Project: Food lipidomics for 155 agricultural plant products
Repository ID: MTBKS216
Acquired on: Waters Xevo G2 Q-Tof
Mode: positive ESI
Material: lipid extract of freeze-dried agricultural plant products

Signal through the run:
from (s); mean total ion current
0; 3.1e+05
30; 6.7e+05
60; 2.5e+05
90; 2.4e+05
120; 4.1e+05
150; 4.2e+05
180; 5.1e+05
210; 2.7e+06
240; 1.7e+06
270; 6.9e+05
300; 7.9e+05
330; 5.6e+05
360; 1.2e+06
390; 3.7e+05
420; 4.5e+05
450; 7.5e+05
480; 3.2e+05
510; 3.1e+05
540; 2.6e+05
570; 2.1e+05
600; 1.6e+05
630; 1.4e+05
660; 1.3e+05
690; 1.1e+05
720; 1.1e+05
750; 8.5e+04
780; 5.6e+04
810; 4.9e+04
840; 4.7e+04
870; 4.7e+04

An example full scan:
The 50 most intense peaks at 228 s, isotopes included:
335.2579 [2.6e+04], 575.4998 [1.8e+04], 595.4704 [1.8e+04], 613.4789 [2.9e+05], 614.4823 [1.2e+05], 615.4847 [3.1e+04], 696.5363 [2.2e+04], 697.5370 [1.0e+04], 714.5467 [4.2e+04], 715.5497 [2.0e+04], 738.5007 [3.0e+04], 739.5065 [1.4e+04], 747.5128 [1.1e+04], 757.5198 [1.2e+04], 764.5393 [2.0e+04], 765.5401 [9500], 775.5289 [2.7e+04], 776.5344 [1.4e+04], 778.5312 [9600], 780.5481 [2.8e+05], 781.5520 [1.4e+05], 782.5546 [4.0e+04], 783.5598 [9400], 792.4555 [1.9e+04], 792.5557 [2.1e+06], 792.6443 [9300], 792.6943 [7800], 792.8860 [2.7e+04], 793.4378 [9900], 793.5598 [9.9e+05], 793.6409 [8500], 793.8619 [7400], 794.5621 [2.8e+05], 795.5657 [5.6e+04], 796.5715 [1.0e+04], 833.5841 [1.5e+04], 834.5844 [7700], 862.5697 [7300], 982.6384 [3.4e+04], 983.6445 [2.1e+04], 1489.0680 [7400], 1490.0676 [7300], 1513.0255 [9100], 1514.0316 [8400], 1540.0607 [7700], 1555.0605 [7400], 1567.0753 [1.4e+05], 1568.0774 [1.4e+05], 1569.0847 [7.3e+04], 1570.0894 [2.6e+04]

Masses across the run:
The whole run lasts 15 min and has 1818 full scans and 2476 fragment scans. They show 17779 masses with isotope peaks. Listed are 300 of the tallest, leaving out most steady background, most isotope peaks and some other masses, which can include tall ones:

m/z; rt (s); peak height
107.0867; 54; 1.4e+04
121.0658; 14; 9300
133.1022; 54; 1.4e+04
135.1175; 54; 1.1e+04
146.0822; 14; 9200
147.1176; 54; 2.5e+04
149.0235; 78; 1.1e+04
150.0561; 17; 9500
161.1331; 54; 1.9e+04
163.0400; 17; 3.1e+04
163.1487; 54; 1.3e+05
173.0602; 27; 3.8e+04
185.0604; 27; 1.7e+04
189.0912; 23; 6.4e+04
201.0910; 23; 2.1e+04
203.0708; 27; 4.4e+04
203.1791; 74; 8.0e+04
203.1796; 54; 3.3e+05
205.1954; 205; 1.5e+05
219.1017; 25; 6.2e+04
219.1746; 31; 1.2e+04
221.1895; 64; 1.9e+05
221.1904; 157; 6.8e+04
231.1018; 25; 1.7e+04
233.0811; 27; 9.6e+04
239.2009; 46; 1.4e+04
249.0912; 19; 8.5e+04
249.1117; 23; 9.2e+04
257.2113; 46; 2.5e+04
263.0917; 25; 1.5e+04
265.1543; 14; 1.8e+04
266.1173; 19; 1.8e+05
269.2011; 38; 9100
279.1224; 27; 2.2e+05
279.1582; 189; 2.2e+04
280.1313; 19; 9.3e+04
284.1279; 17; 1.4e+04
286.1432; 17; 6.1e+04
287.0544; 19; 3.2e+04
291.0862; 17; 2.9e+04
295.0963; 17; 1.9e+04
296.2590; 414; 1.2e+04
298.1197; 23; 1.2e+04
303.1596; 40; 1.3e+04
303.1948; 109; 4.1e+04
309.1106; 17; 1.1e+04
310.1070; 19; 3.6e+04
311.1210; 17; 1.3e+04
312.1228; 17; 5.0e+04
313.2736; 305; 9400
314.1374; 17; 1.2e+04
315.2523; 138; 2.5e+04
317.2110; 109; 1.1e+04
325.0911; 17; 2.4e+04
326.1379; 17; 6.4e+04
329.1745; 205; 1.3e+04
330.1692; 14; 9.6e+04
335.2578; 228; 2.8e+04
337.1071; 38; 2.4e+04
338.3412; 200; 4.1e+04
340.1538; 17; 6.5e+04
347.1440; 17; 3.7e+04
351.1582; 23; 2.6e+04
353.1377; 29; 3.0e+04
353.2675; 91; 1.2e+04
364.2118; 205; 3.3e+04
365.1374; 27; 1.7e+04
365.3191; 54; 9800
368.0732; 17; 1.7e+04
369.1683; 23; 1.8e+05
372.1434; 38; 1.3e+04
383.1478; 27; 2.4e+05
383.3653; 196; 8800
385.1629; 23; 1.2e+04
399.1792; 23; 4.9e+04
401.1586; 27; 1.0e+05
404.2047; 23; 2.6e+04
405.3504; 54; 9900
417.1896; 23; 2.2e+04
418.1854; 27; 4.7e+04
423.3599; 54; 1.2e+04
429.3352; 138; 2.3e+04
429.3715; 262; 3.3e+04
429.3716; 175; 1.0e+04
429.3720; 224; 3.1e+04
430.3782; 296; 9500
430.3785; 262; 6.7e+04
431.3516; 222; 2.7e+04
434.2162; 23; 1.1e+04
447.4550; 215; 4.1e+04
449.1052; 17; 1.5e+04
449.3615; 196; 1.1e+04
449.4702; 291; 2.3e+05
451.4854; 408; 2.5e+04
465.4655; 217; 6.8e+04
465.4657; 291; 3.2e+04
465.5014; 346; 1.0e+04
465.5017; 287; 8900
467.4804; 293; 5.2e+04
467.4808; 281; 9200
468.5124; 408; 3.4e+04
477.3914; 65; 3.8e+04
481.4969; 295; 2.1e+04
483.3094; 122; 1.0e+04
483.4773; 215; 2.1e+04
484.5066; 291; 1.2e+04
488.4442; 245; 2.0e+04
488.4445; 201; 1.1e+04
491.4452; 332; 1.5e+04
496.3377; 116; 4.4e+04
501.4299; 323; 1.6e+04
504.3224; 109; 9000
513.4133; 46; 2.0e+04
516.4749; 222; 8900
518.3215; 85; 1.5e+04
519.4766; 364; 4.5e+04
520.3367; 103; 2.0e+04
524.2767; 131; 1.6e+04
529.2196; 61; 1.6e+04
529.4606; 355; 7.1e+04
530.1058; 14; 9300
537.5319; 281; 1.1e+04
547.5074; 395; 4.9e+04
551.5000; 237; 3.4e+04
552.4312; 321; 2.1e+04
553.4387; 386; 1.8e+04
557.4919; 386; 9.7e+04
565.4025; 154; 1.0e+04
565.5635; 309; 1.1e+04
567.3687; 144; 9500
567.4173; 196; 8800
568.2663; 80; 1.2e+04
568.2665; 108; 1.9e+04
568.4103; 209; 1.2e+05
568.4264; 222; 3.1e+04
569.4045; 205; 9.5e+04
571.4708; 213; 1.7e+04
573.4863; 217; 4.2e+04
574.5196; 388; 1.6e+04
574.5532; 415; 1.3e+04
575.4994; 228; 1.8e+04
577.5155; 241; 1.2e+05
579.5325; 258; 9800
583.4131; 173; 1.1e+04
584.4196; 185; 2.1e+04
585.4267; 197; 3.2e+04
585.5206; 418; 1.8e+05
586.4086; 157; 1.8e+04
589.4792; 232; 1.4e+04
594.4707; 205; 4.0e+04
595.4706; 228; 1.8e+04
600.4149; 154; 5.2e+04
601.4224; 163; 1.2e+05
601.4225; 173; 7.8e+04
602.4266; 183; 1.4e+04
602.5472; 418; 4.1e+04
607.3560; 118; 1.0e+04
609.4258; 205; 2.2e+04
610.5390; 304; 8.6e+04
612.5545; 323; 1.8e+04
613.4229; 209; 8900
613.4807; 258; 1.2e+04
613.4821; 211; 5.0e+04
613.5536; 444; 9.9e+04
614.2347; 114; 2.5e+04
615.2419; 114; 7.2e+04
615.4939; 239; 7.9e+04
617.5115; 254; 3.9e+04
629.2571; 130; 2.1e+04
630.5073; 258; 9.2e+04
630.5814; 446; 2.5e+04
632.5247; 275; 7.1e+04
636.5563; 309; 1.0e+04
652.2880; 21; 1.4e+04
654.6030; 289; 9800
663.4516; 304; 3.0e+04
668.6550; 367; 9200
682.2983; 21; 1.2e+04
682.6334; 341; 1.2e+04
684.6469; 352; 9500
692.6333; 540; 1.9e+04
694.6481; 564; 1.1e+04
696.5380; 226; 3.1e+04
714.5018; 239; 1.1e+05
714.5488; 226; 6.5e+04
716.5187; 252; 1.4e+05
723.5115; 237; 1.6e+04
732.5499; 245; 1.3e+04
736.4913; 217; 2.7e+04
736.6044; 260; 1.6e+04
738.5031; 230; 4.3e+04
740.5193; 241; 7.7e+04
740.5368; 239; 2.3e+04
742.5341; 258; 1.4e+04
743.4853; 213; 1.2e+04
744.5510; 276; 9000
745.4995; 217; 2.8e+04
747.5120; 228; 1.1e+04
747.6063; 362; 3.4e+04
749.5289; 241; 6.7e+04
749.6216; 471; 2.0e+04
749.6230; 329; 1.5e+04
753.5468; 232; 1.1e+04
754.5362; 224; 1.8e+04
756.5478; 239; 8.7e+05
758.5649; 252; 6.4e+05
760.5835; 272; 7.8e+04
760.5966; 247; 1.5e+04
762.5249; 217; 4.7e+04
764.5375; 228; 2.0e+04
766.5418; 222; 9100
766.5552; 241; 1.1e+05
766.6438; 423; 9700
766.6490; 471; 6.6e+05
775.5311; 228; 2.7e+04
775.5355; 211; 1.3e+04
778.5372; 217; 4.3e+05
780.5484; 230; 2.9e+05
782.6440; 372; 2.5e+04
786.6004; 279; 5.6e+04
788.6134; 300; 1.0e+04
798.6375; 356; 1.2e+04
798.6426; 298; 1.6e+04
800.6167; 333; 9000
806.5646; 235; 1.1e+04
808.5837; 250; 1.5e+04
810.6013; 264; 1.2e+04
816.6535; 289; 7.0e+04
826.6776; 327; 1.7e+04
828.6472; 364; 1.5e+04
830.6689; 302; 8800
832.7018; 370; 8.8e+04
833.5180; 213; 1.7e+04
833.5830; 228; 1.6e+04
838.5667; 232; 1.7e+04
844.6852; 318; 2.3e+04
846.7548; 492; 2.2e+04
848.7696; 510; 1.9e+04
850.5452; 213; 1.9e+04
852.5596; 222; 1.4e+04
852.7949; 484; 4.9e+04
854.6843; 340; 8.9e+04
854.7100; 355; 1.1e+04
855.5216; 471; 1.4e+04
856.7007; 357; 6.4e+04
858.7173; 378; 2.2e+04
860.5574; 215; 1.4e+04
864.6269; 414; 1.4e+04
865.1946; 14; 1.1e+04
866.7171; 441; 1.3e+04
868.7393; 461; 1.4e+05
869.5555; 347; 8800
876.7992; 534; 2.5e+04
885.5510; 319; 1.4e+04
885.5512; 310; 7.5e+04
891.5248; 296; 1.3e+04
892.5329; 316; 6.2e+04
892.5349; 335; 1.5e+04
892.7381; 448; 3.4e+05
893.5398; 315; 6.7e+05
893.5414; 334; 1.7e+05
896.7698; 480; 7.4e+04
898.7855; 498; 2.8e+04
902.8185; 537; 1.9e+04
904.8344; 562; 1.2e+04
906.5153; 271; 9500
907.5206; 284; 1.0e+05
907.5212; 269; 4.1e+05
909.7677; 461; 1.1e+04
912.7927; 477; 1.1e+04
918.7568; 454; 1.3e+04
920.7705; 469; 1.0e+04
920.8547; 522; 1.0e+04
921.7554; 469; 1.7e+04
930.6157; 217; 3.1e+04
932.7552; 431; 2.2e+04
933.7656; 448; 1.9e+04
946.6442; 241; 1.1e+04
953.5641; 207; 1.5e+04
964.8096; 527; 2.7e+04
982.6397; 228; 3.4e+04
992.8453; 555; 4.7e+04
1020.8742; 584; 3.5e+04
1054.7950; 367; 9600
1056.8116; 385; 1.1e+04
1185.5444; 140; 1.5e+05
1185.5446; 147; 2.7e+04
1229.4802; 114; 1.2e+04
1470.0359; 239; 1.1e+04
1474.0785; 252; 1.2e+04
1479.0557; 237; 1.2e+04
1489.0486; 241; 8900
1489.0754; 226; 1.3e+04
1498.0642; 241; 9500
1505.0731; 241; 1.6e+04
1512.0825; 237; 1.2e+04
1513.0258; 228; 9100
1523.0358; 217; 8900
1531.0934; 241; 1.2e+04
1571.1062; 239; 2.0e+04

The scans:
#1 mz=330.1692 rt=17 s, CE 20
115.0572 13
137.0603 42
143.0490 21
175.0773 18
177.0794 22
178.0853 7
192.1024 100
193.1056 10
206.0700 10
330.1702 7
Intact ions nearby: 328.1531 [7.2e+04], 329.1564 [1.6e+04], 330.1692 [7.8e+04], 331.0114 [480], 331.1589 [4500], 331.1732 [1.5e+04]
Formula C19H23NO4, ion [M+H]+. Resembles Reticuline (COc1ccc(CC2c3cc(O)c(OC)cc3CCN2C)cc1O) but not peak for peak; possibly an isomer.
Peak assignments: 330.1702 = C19H24NO4+ (precursor); 192.1024 = C11H14NO2+; 177.0794 = C10H11NO2+•; 143.0490 = C10H7O+; 137.0603 = C8H9O2+

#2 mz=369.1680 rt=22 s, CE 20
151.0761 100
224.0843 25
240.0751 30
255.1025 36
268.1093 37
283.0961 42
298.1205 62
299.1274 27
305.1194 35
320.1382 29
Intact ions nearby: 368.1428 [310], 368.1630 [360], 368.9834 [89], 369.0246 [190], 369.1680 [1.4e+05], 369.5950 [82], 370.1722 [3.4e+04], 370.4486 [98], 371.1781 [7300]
[M+H-H2O]+ of eudesmin (C22H26O6); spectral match. COc1ccc(C2OCC3C(c4ccc(OC)c(OC)c4)OCC23)cc1OC.
Peak assignments: 299.1274 = C18H19O4+ loss of C4H6O; 298.1205 = C18H18O4+•; 283.0961 = C17H15O4+ loss of C5H10O; 268.1093 = C17H16O3+•; 255.1025 = C16H15O3+; 224.0843 = C15H12O2+•; 151.0761 = C9H11O2+

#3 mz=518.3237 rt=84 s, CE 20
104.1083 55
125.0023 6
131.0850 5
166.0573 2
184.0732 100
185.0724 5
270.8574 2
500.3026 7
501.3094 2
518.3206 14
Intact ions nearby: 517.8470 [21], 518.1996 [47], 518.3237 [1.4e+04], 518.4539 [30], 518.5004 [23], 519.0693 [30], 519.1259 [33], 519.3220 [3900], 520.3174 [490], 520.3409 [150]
Lipid: LPC 18:3 (C26H48NO7P, [M+H]+). Double-bond position and branching are not determined.
Peak assignments: 518.3206 = C26H49NO7P+ (precursor); 184.0732 = C5H15NO4P+; 131.0850 = C10H11+

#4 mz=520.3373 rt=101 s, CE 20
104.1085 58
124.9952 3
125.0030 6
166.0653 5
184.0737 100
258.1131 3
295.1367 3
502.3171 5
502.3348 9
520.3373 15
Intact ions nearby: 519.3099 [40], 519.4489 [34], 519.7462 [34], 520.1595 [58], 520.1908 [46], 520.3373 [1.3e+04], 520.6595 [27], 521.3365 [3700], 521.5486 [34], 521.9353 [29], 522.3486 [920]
Lipid LPC 18:2 (C26H50NO7P, [M+H]+), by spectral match. Double-bond position and branching are not determined.
Peak assignments: 520.3373 = C26H51NO7P+ (precursor); 184.0737 = C5H15NO4P+; 166.0653 = C12H8N+

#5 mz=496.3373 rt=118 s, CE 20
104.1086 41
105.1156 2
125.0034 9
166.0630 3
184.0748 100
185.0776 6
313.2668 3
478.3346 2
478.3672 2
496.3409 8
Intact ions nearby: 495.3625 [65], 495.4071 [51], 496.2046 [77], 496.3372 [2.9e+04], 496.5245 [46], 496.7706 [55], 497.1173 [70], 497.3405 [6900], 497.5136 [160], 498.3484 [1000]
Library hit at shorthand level: LPC 16:0 | C24H51NO7P | [M]+.
Peak assignments: 496.3409 = C24H51NO7P+ (precursor); 184.0748 = C12H10NO+

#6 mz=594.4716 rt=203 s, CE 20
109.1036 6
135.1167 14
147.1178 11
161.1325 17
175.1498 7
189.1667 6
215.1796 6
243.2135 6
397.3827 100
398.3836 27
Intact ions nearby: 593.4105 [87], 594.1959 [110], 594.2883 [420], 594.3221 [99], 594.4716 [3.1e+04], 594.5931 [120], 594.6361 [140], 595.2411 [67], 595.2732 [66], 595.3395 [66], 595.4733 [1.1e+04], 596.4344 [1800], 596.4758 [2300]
[M+NH4]+ of C35H60O6; probably Daucosterol, CCC(CCC(C)C1CCC2C3CC=C4CC(OC5OC(CO)C(O)C(O)C5O)CCC4(C)C3CCC12C)C(C)C or a near isomer. (p = 0.83). Likely class: Steroids and steroid derivatives. This scan alone may not settle the call.
Ranked candidates for C35H60O6 [M+NH4]+: 0.23 Daucosterol, CCC(CCC(C)C1CCC2C3CC=C4CC(OC5OC(CO)C(O)C(O)C5O)CCC4(C)C3CCC12C)C(C)C; 0.05 CCC(CCC(C)C1CCC2C3CC=C4CC(OC5OC(O)C(O)C(O)C5CO)CCC4(C)C3CCC12C)C(C)C; 0.72 none of these
Peak assignments: 397.3827 = C29H49+; 215.1796 = C16H23+; 161.1325 = C12H17+; 147.1178 = C11H15+; 135.1167 = C10H15+

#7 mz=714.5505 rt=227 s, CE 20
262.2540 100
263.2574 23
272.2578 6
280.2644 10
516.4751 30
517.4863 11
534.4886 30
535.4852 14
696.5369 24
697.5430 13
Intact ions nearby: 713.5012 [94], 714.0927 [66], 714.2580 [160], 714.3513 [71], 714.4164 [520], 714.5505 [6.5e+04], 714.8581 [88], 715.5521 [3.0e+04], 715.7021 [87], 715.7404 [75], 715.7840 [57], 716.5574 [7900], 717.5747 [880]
Tentatively the lipid HexCer 34:2;O3 (C40H75NO9, [M+H]+). (p = 0.60).
Peak assignments: 696.5369 = C40H74NO8+ loss of H2O; 535.4852 = C38H63O+; 534.4886 = C34H64NO3+; 517.4863 = C34H63NO2+•; 280.2644 = C18H34NO+; 272.2578 = C16H34NO2+; 262.2540 = C18H32N+

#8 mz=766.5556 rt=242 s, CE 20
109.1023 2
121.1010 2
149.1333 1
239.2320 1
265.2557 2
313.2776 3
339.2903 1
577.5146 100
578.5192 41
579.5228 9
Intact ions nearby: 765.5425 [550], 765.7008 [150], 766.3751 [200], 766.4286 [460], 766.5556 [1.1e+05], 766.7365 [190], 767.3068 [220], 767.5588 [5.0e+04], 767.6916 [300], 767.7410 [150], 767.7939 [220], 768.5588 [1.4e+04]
Fragments are those of a phosphatidylglycerol (or its isomer BMP). Mass fits PG 34:1, C40H77O10P, as [M+NH4]+.

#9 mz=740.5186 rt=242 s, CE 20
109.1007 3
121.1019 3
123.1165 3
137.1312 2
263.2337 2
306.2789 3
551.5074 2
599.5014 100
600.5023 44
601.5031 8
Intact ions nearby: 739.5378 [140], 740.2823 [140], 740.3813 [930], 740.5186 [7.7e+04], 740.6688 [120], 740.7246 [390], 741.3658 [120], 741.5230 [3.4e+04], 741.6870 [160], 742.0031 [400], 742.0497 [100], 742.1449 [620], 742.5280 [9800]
PE 36:4, C41H74NO8P, [M+H]+; phosphatidylethanolamine by its class-specific fragments.
Peak assignments: 599.5014 = C39H67O4+

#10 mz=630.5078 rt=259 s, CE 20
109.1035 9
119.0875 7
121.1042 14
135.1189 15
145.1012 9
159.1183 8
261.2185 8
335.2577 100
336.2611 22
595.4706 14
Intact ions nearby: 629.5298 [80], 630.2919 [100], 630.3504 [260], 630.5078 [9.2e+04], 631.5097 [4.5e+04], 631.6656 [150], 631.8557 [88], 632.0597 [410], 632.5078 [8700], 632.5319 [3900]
Fragments are those of a diacylglycerol. Mass fits DG 18:3_18:3, C39H64O5, as [M+NH4]+. Double-bond positions are not determined.
Peak assignments: 595.4706 = C39H63O4+ loss of H2O + NH3; 335.2577 = C21H35O3+; 145.1012 = C11H13+

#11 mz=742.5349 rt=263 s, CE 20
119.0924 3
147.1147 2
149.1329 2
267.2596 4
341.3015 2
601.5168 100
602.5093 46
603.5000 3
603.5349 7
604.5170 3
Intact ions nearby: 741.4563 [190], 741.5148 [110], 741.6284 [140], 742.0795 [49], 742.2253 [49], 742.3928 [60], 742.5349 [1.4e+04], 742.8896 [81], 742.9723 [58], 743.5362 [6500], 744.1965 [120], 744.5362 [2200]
PE 36:3, C41H76NO8P, [M+H]+; phosphatidylethanolamine by its class-specific fragments.
Peak assignments: 603.5349 = C39H71O4+; 601.5168 = C39H69O4+

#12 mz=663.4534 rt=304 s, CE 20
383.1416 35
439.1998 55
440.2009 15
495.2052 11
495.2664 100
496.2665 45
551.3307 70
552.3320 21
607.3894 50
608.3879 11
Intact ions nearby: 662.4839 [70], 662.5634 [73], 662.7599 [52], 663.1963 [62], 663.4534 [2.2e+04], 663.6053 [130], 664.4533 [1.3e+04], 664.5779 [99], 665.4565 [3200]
C42H63O4P, seen as [M+H]+. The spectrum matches Tris(2,4-di-tert-butylphenyl)phosphate, CC(C)(C)c1ccc(OP(=O)(Oc2ccc(C(C)(C)C)cc2C(C)(C)C)Oc2ccc(C(C)(C)C)cc2C(C)(C)C)c(C(C)(C)C)c1 (MSI level 2).
Peak assignments: 607.3894 = C38H56O4P+ loss of C4H8; 551.3307 = C34H48O4P+; 495.2664 = C30H40O4P+; 383.1416 = C22H24O4P+

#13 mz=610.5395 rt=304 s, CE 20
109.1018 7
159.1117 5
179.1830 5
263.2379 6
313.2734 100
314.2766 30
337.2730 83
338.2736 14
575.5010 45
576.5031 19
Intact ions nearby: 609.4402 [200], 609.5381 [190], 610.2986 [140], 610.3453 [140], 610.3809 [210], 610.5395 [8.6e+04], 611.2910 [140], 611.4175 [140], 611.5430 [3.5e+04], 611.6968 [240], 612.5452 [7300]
[M+NH4]+ of DG 16:0_18:2, C37H68O5 (rule-based lipid annotation).
Peak assignments: 575.5010 = C37H67O4+ loss of H2O + NH3; 337.2730 = C21H37O3+; 313.2734 = C19H37O3+; 263.2379 = C18H31O+; 109.1018 = C8H13+

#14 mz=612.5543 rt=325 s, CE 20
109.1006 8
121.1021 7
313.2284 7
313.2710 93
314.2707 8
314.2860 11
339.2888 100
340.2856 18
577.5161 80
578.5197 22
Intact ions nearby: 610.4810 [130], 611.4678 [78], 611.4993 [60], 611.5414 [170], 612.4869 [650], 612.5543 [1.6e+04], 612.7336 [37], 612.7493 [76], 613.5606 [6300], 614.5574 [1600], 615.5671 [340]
[M+NH4]+ of DG 16:0_18:1, C37H70O5 (rule-based lipid annotation).
Peak assignments: 577.5161 = C37H69O4+ loss of H2O + NH3; 340.2856 = C20H38NO3+; 339.2888 = C21H39O3+; 314.2860 = C22H36N+; 314.2707 = C18H36NO3+; 109.1006 = C8H13+

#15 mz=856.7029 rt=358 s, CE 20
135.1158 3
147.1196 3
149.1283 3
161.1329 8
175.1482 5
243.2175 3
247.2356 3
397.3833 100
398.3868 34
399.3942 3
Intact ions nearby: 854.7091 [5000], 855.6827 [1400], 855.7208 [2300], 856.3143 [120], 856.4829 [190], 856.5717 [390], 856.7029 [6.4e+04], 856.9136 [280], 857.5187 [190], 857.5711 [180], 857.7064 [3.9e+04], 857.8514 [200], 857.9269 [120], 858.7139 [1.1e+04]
[M+NH4]+ of C53H90O7: CCCCCC=CCC=CCCCCCCCC(=O)OCC1OC(OC2CCC3(C)C(=CCC4C3CCC3(C)C(C(C)CCC(CC)C(C)C)CCC43)C2)C(O)C(O)C1O, or an isomer much like it. This scan alone may not settle the call. (p = 0.93).
Ranked candidates for C53H90O7 [M+NH4]+: 0.26 CCCCCC=CCC=CCCCCCCCC(=O)OCC1OC(OC2CCC3(C)C(=CCC4C3CCC3(C)C(C(C)CCC(CC)C(C)C)CCC43)C2)C(O)C(O)C1O; 0.04 CCCCCCC=CCC=CCCCCCCC(=O)OCC1OC(OC2CCC3(C)C(=CCC4C3CCC3(C)C(C(C)CCC(CC)C(C)C)CCC43)C2)C(O)C(O)C1O; 0.04 CCCCCCC=CCC=CCCCCCCCC(=O)OCC1OC(OC2CCC3(C)C(=CCC4C3CCC3(C)C(C(C)CCC(C)C(C)C)CCC43)C2)C(O)C(O)C1O; 0.66 none of these
Peak assignments: 397.3833 = C29H49+; 175.1482 = C13H19+; 161.1329 = C12H17+

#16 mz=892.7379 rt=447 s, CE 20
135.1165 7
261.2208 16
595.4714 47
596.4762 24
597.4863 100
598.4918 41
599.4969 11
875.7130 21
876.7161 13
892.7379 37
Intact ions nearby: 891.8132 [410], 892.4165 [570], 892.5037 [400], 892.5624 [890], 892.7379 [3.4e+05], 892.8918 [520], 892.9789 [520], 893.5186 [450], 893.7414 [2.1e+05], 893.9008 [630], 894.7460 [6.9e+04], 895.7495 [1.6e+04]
triacylglycerol; TG 54:8; C57H94O6; [M+NH4]+.
Peak assignments: 892.7379 = C57H98NO6+ (precursor); 876.7161 = C57H96O6+•; 875.7130 = C57H95O6+ loss of NH3; 597.4863 = C39H65O4+; 596.4762 = C39H64O4+•; 595.4714 = C39H63O4+; 261.2208 = C18H29O+; 135.1165 = C10H15+

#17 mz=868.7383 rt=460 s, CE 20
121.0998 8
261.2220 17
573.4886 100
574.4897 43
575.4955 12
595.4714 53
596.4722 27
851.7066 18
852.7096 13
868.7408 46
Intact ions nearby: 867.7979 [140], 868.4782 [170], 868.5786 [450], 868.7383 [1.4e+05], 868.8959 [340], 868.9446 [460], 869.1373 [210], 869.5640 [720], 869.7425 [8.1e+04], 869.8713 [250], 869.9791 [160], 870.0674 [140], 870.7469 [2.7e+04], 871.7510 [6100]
triacylglycerol; TG 52:6; C55H94O6; [M+NH4]+. Sum composition; the individual chains are not resolved.
Peak assignments: 868.7408 = C55H98NO6+ (precursor); 852.7096 = C54H94NO6+ loss of CH4; 595.4714 = C39H63O4+; 573.4886 = C37H65O4+; 261.2220 = C18H29O+

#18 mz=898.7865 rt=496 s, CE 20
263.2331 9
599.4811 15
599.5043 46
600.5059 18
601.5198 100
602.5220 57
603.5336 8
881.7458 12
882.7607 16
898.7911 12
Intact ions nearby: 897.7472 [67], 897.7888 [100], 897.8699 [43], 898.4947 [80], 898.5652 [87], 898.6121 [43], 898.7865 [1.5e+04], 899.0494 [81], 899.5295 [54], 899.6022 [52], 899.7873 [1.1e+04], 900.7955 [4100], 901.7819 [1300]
[M+NH4]+ of TG 54:5, C57H100O6 (rule-based lipid annotation).
Peak assignments: 898.7911 = C57H104NO6+ (precursor); 603.5336 = C39H71O4+; 601.5198 = C39H69O4+; 599.5043 = C39H67O4+

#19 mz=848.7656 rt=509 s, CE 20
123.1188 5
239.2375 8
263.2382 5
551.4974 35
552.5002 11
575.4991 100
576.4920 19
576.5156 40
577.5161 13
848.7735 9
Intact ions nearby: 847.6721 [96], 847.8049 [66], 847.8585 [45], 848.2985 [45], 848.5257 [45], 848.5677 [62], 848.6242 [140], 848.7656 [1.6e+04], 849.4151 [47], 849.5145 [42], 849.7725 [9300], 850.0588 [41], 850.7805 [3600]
[M+NH4]+ of TG 50:2, C53H98O6 (rule-based lipid annotation).
Peak assignments: 848.7735 = C53H102NO6+ (precursor); 263.2382 = C18H31O+; 239.2375 = C16H31O+

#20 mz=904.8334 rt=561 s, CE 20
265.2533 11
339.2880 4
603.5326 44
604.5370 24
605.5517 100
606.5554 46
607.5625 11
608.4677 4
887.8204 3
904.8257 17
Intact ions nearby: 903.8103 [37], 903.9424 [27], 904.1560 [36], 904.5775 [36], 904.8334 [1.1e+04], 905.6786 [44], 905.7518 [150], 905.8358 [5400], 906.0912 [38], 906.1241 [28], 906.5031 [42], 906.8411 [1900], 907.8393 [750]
[M+NH4]+ of TG 54:2, C57H106O6 (rule-based lipid annotation).
Peak assignments: 904.8257 = C57H110NO6+ (precursor); 607.5625 = C39H75O4+; 605.5517 = C39H73O4+; 603.5326 = C39H71O4+; 339.2880 = C21H39O3+; 265.2533 = C18H33O+

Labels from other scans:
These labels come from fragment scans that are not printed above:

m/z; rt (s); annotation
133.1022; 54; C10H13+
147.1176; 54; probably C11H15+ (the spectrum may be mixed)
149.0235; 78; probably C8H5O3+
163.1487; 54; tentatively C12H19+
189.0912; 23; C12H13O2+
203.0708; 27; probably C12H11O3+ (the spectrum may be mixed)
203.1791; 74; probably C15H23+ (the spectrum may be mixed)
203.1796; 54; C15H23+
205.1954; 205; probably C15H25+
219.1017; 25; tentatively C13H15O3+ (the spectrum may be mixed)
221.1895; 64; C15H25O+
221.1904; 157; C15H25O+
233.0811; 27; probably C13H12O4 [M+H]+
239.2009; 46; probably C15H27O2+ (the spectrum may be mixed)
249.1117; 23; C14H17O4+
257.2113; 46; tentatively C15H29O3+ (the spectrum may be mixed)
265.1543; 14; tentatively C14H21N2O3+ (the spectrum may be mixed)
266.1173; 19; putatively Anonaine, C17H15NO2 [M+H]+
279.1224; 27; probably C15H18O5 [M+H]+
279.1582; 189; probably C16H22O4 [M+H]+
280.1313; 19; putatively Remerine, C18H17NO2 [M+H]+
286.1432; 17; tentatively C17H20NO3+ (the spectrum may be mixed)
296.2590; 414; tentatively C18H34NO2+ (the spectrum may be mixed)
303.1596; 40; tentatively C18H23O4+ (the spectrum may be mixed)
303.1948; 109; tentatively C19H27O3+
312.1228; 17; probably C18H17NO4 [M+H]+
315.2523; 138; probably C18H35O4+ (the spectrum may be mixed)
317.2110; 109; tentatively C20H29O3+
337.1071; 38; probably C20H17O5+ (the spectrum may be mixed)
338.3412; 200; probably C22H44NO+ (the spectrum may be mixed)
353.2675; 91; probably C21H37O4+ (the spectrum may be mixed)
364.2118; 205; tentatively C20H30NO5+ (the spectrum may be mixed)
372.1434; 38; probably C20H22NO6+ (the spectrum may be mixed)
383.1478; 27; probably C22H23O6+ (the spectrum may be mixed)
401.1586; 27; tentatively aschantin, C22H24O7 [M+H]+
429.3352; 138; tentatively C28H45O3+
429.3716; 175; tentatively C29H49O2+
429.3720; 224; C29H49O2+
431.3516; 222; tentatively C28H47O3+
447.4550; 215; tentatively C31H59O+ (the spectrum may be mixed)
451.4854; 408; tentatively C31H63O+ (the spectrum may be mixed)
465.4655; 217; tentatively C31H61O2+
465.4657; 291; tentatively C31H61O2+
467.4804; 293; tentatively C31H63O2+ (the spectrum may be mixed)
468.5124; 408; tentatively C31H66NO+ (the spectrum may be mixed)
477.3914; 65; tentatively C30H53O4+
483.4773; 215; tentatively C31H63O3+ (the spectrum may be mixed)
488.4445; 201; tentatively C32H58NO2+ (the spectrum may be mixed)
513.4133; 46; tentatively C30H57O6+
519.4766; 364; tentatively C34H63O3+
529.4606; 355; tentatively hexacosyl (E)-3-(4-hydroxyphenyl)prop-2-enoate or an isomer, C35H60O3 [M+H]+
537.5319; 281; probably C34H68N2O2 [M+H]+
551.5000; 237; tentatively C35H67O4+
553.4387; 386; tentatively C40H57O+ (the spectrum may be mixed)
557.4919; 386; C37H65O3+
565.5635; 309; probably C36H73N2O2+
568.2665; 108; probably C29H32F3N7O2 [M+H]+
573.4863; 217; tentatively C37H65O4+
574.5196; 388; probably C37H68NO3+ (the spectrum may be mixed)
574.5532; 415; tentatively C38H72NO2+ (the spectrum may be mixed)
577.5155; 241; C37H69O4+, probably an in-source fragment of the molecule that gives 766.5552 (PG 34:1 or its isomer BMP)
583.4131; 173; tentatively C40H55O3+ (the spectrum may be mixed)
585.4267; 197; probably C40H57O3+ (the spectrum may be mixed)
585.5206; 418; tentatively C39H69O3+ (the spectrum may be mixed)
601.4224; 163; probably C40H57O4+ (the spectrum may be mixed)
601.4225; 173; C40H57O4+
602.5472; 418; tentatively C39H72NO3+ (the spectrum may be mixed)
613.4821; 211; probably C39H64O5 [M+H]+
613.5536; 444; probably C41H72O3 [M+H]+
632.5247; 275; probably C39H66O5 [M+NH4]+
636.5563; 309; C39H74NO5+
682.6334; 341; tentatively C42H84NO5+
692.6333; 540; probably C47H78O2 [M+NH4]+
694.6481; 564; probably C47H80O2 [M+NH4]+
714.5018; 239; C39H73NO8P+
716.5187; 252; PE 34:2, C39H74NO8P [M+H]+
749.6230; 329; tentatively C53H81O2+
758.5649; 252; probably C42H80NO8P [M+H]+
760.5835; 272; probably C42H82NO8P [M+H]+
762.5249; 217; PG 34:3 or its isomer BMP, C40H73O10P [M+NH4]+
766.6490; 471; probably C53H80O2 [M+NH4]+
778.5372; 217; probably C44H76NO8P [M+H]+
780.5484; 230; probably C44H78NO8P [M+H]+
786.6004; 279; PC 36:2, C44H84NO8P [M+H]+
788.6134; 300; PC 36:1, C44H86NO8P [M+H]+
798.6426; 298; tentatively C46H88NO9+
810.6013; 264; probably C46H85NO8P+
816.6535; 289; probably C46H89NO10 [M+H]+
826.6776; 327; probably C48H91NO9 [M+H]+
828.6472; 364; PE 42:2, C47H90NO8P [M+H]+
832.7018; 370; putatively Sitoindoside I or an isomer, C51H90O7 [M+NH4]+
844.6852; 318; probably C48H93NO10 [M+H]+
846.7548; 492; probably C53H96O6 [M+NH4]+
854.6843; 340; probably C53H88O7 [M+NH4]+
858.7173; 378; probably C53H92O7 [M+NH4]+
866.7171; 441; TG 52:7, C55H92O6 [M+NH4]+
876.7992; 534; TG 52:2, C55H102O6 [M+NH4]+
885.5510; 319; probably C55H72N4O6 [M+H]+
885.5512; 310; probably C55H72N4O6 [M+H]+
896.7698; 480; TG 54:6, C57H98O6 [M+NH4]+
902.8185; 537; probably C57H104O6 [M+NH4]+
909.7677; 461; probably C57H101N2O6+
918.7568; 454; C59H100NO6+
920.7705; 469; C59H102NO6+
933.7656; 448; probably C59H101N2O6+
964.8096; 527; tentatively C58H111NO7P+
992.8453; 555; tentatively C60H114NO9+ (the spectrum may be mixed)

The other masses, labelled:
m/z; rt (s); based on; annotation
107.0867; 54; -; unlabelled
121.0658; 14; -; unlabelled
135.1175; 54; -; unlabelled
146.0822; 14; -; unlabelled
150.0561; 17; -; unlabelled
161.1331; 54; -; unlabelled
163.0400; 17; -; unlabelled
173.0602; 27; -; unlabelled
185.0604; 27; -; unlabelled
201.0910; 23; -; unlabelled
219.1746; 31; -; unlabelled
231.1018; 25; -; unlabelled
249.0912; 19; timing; probably [M+H-NH3]+ of the molecule that gives 266.1173 (putatively Anonaine)
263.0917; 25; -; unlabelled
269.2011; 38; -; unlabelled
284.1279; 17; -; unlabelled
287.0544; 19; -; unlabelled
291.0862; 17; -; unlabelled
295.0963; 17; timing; probably [M+H-NH3]+ of the molecule that gives 312.1228 (C18H17NO4)
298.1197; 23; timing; probably an in-source fragment of the molecule that gives 369.1683 (putatively eudesmin)
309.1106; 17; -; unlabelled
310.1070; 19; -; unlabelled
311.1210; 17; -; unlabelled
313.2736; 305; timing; probably an in-source fragment of the molecule that gives 610.5390 (DG 16:0_18:2)
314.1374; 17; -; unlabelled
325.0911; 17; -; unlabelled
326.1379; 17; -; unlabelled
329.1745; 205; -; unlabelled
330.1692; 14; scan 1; tentatively Reticuline or an isomer, C19H23NO4 [M+H]+
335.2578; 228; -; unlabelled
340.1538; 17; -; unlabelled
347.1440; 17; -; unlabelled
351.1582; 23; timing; probably [M+H-2H2O]+ of the molecule that gives 369.1683 (putatively eudesmin)
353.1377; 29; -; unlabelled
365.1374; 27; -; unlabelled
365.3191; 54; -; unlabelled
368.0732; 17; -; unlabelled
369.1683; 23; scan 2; putatively eudesmin, C22H26O6 [M+H-H2O]+
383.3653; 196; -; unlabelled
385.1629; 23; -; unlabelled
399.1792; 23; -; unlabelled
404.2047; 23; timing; probably [M+NH4]+ of the molecule that gives 369.1683 (putatively eudesmin)
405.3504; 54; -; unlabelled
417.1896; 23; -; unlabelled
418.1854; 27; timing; probably [M+NH4]+ of the molecule that gives 401.1586 (tentatively aschantin)
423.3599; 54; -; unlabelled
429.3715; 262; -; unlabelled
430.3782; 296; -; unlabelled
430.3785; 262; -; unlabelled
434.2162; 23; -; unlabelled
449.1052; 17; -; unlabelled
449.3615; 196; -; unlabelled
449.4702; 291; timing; probably [M+H-H2O]+ of the molecule that gives 467.4804 (tentatively C31H62O2)
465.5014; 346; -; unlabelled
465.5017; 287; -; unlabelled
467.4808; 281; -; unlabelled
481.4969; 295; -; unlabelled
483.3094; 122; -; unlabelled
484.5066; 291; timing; probably [M+NH4]+ of the molecule that gives 467.4804 (tentatively C31H62O2)
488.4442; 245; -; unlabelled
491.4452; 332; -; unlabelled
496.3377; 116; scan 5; putatively LPC 16:0, C24H51NO7P [M]+
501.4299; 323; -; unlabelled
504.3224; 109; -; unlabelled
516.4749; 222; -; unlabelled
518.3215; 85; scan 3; LPC 18:3, C26H48NO7P [M+H]+
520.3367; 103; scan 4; putatively LPC 18:2, C26H50NO7P [M+H]+
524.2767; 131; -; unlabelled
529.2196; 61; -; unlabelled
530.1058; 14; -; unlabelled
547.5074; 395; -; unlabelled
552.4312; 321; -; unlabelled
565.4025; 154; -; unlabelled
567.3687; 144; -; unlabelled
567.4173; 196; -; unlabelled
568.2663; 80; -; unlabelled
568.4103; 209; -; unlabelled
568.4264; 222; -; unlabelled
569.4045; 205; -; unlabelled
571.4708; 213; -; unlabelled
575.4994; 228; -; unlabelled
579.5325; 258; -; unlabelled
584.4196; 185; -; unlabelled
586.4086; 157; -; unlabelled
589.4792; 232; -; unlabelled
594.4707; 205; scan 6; likely Daucosterol or an isomer, C35H60O6 [M+NH4]+
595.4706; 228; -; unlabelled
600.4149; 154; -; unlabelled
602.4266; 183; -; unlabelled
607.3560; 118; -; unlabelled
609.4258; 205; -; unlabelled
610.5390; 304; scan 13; DG 16:0_18:2, C37H68O5 [M+NH4]+
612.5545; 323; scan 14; DG 16:0_18:1, C37H70O5 [M+NH4]+
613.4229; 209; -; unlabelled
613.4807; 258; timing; probably [M+H]+ of the molecule that gives 630.5073 (DG 18:3_18:3)
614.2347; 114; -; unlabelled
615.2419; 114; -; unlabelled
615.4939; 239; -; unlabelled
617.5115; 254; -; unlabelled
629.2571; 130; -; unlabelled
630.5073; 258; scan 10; DG 18:3_18:3, C39H64O5 [M+NH4]+
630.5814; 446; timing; probably [M+NH4]+ of the molecule that gives 613.5536 (C41H72O3)
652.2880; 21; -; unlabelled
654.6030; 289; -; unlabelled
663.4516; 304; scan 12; putatively Tris(2,4-di-tert-butylphenyl)phosphate, C42H63O4P [M+H]+, usually a lab contaminant
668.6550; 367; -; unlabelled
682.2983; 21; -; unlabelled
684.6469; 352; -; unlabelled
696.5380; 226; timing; probably [M+H-H2O]+ of the molecule that gives 714.5488 (tentatively HexCer 34:2;O3)
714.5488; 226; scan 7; tentatively HexCer 34:2;O3, C40H75NO9 [M+H]+
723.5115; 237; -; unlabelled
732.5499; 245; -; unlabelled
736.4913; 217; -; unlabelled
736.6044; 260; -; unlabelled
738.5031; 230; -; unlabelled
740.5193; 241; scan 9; PE 36:4, C41H74NO8P [M+H]+
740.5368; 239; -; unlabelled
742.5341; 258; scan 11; PE 36:3, C41H76NO8P [M+H]+
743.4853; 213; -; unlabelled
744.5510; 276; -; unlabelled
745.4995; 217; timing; probably [M+H]+ of the molecule that gives 762.5249 (PG 34:3 or its isomer BMP)
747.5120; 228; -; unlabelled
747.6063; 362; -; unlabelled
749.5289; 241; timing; probably [M+H]+ of the molecule that gives 766.5552 (PG 34:1 or its isomer BMP)
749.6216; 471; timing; probably [M+H]+ of the molecule that gives 766.6490 (C53H80O2)
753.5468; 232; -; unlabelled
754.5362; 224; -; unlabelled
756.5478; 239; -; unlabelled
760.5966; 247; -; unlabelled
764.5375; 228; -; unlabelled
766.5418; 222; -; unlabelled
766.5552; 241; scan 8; PG 34:1 or its isomer BMP, C40H77O10P [M+NH4]+
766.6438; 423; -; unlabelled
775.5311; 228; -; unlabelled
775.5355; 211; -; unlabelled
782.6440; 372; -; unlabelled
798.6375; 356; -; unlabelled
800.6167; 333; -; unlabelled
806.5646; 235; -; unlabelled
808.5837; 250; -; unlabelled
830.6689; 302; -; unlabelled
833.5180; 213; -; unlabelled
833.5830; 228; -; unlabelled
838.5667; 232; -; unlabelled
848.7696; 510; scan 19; TG 50:2, C53H98O6 [M+NH4]+
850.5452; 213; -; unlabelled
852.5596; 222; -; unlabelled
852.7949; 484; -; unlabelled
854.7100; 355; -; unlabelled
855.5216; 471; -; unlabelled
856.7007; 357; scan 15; likely CCCCCC=CCC=CCCCCCCCC(=O)OCC1OC(OC2CCC3(C)C(=CCC4C3CCC3(C)C(C(C)CCC(CC)C(C)C)CCC43)C2)C(O)C(O)C1O or an isomer, C53H90O7 [M+NH4]+
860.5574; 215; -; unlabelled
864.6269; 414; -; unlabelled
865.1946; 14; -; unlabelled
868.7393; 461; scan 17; TG 52:6, C55H94O6 [M+NH4]+
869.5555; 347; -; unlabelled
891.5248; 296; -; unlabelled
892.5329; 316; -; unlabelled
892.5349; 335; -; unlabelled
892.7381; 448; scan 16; TG 54:8, C57H94O6 [M+NH4]+
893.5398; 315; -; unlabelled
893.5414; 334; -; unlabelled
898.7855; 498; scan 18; TG 54:5, C57H100O6 [M+NH4]+
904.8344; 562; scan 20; TG 54:2, C57H106O6 [M+NH4]+
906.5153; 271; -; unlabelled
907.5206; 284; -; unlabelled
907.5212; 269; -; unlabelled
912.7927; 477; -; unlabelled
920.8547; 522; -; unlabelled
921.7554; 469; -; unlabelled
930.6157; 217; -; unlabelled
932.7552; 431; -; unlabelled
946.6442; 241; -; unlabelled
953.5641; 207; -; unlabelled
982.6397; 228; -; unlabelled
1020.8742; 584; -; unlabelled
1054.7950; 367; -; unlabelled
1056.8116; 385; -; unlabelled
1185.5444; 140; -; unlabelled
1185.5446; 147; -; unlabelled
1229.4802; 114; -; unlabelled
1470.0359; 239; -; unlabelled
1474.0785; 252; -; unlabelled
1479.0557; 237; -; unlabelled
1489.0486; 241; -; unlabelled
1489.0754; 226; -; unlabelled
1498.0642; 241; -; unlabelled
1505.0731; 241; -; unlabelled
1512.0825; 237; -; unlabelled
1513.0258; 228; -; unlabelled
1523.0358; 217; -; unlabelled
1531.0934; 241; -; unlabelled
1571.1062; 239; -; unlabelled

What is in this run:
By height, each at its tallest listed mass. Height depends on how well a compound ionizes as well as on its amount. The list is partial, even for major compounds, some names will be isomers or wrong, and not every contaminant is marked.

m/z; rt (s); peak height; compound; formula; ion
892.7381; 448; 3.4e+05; TG 54:8; C57H94O6; [M+NH4]+
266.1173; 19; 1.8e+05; putatively Anonaine; C17H15NO2; [M+H]+
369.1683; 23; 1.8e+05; putatively eudesmin; C22H26O6; [M+H-H2O]+
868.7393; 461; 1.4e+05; TG 52:6; C55H94O6; [M+NH4]+
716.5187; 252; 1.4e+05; PE 34:2; C39H74NO8P; [M+H]+
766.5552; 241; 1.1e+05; PG 34:1 or its isomer BMP; C40H77O10P; [M+NH4]+
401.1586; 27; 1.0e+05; tentatively aschantin; C22H24O7; [M+H]+
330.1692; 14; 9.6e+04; tentatively Reticuline or an isomer; C19H23NO4; [M+H]+
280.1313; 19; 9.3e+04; putatively Remerine; C18H17NO2; [M+H]+
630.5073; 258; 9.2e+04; DG 18:3_18:3; C39H64O5; [M+NH4]+
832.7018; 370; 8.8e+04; putatively Sitoindoside I or an isomer; C51H90O7; [M+NH4]+
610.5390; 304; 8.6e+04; DG 16:0_18:2; C37H68O5; [M+NH4]+
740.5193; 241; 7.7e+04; PE 36:4; C41H74NO8P; [M+H]+
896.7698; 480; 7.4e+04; TG 54:6; C57H98O6; [M+NH4]+
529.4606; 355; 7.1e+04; tentatively hexacosyl (E)-3-(4-hydroxyphenyl)prop-2-enoate or an isomer; C35H60O3; [M+H]+
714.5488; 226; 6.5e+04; tentatively HexCer 34:2;O3; C40H75NO9; [M+H]+
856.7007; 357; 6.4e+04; likely CCCCCC=CCC=CCCCCCCCC(=O)OCC1OC(OC2CCC3(C)C(=CCC4C3CCC3(C)C(C(C)CCC(CC)C(C)C)CCC43)C2)C(O)C(O)C1O or an isomer; C53H90O7; [M+NH4]+
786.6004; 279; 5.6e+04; PC 36:2; C44H84NO8P; [M+H]+
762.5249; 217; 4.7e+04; PG 34:3 or its isomer BMP; C40H73O10P; [M+NH4]+
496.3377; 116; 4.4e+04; putatively LPC 16:0; C24H51NO7P; [M]+
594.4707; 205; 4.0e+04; likely Daucosterol or an isomer; C35H60O6; [M+NH4]+
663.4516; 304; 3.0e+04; putatively Tris(2,4-di-tert-butylphenyl)phosphate, usually a lab contaminant; C42H63O4P; [M+H]+
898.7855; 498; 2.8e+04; TG 54:5; C57H100O6; [M+NH4]+
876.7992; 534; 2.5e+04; TG 52:2; C55H102O6; [M+NH4]+
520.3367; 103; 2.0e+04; putatively LPC 18:2; C26H50NO7P; [M+H]+
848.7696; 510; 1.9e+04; TG 50:2; C53H98O6; [M+NH4]+
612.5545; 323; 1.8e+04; DG 16:0_18:1; C37H70O5; [M+NH4]+
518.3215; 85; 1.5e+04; LPC 18:3; C26H48NO7P; [M+H]+
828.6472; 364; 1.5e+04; PE 42:2; C47H90NO8P; [M+H]+
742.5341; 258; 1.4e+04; PE 36:3; C41H76NO8P; [M+H]+
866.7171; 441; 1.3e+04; TG 52:7; C55H92O6; [M+NH4]+
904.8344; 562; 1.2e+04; TG 54:2; C57H106O6; [M+NH4]+
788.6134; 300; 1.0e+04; PC 36:1; C44H86NO8P; [M+H]+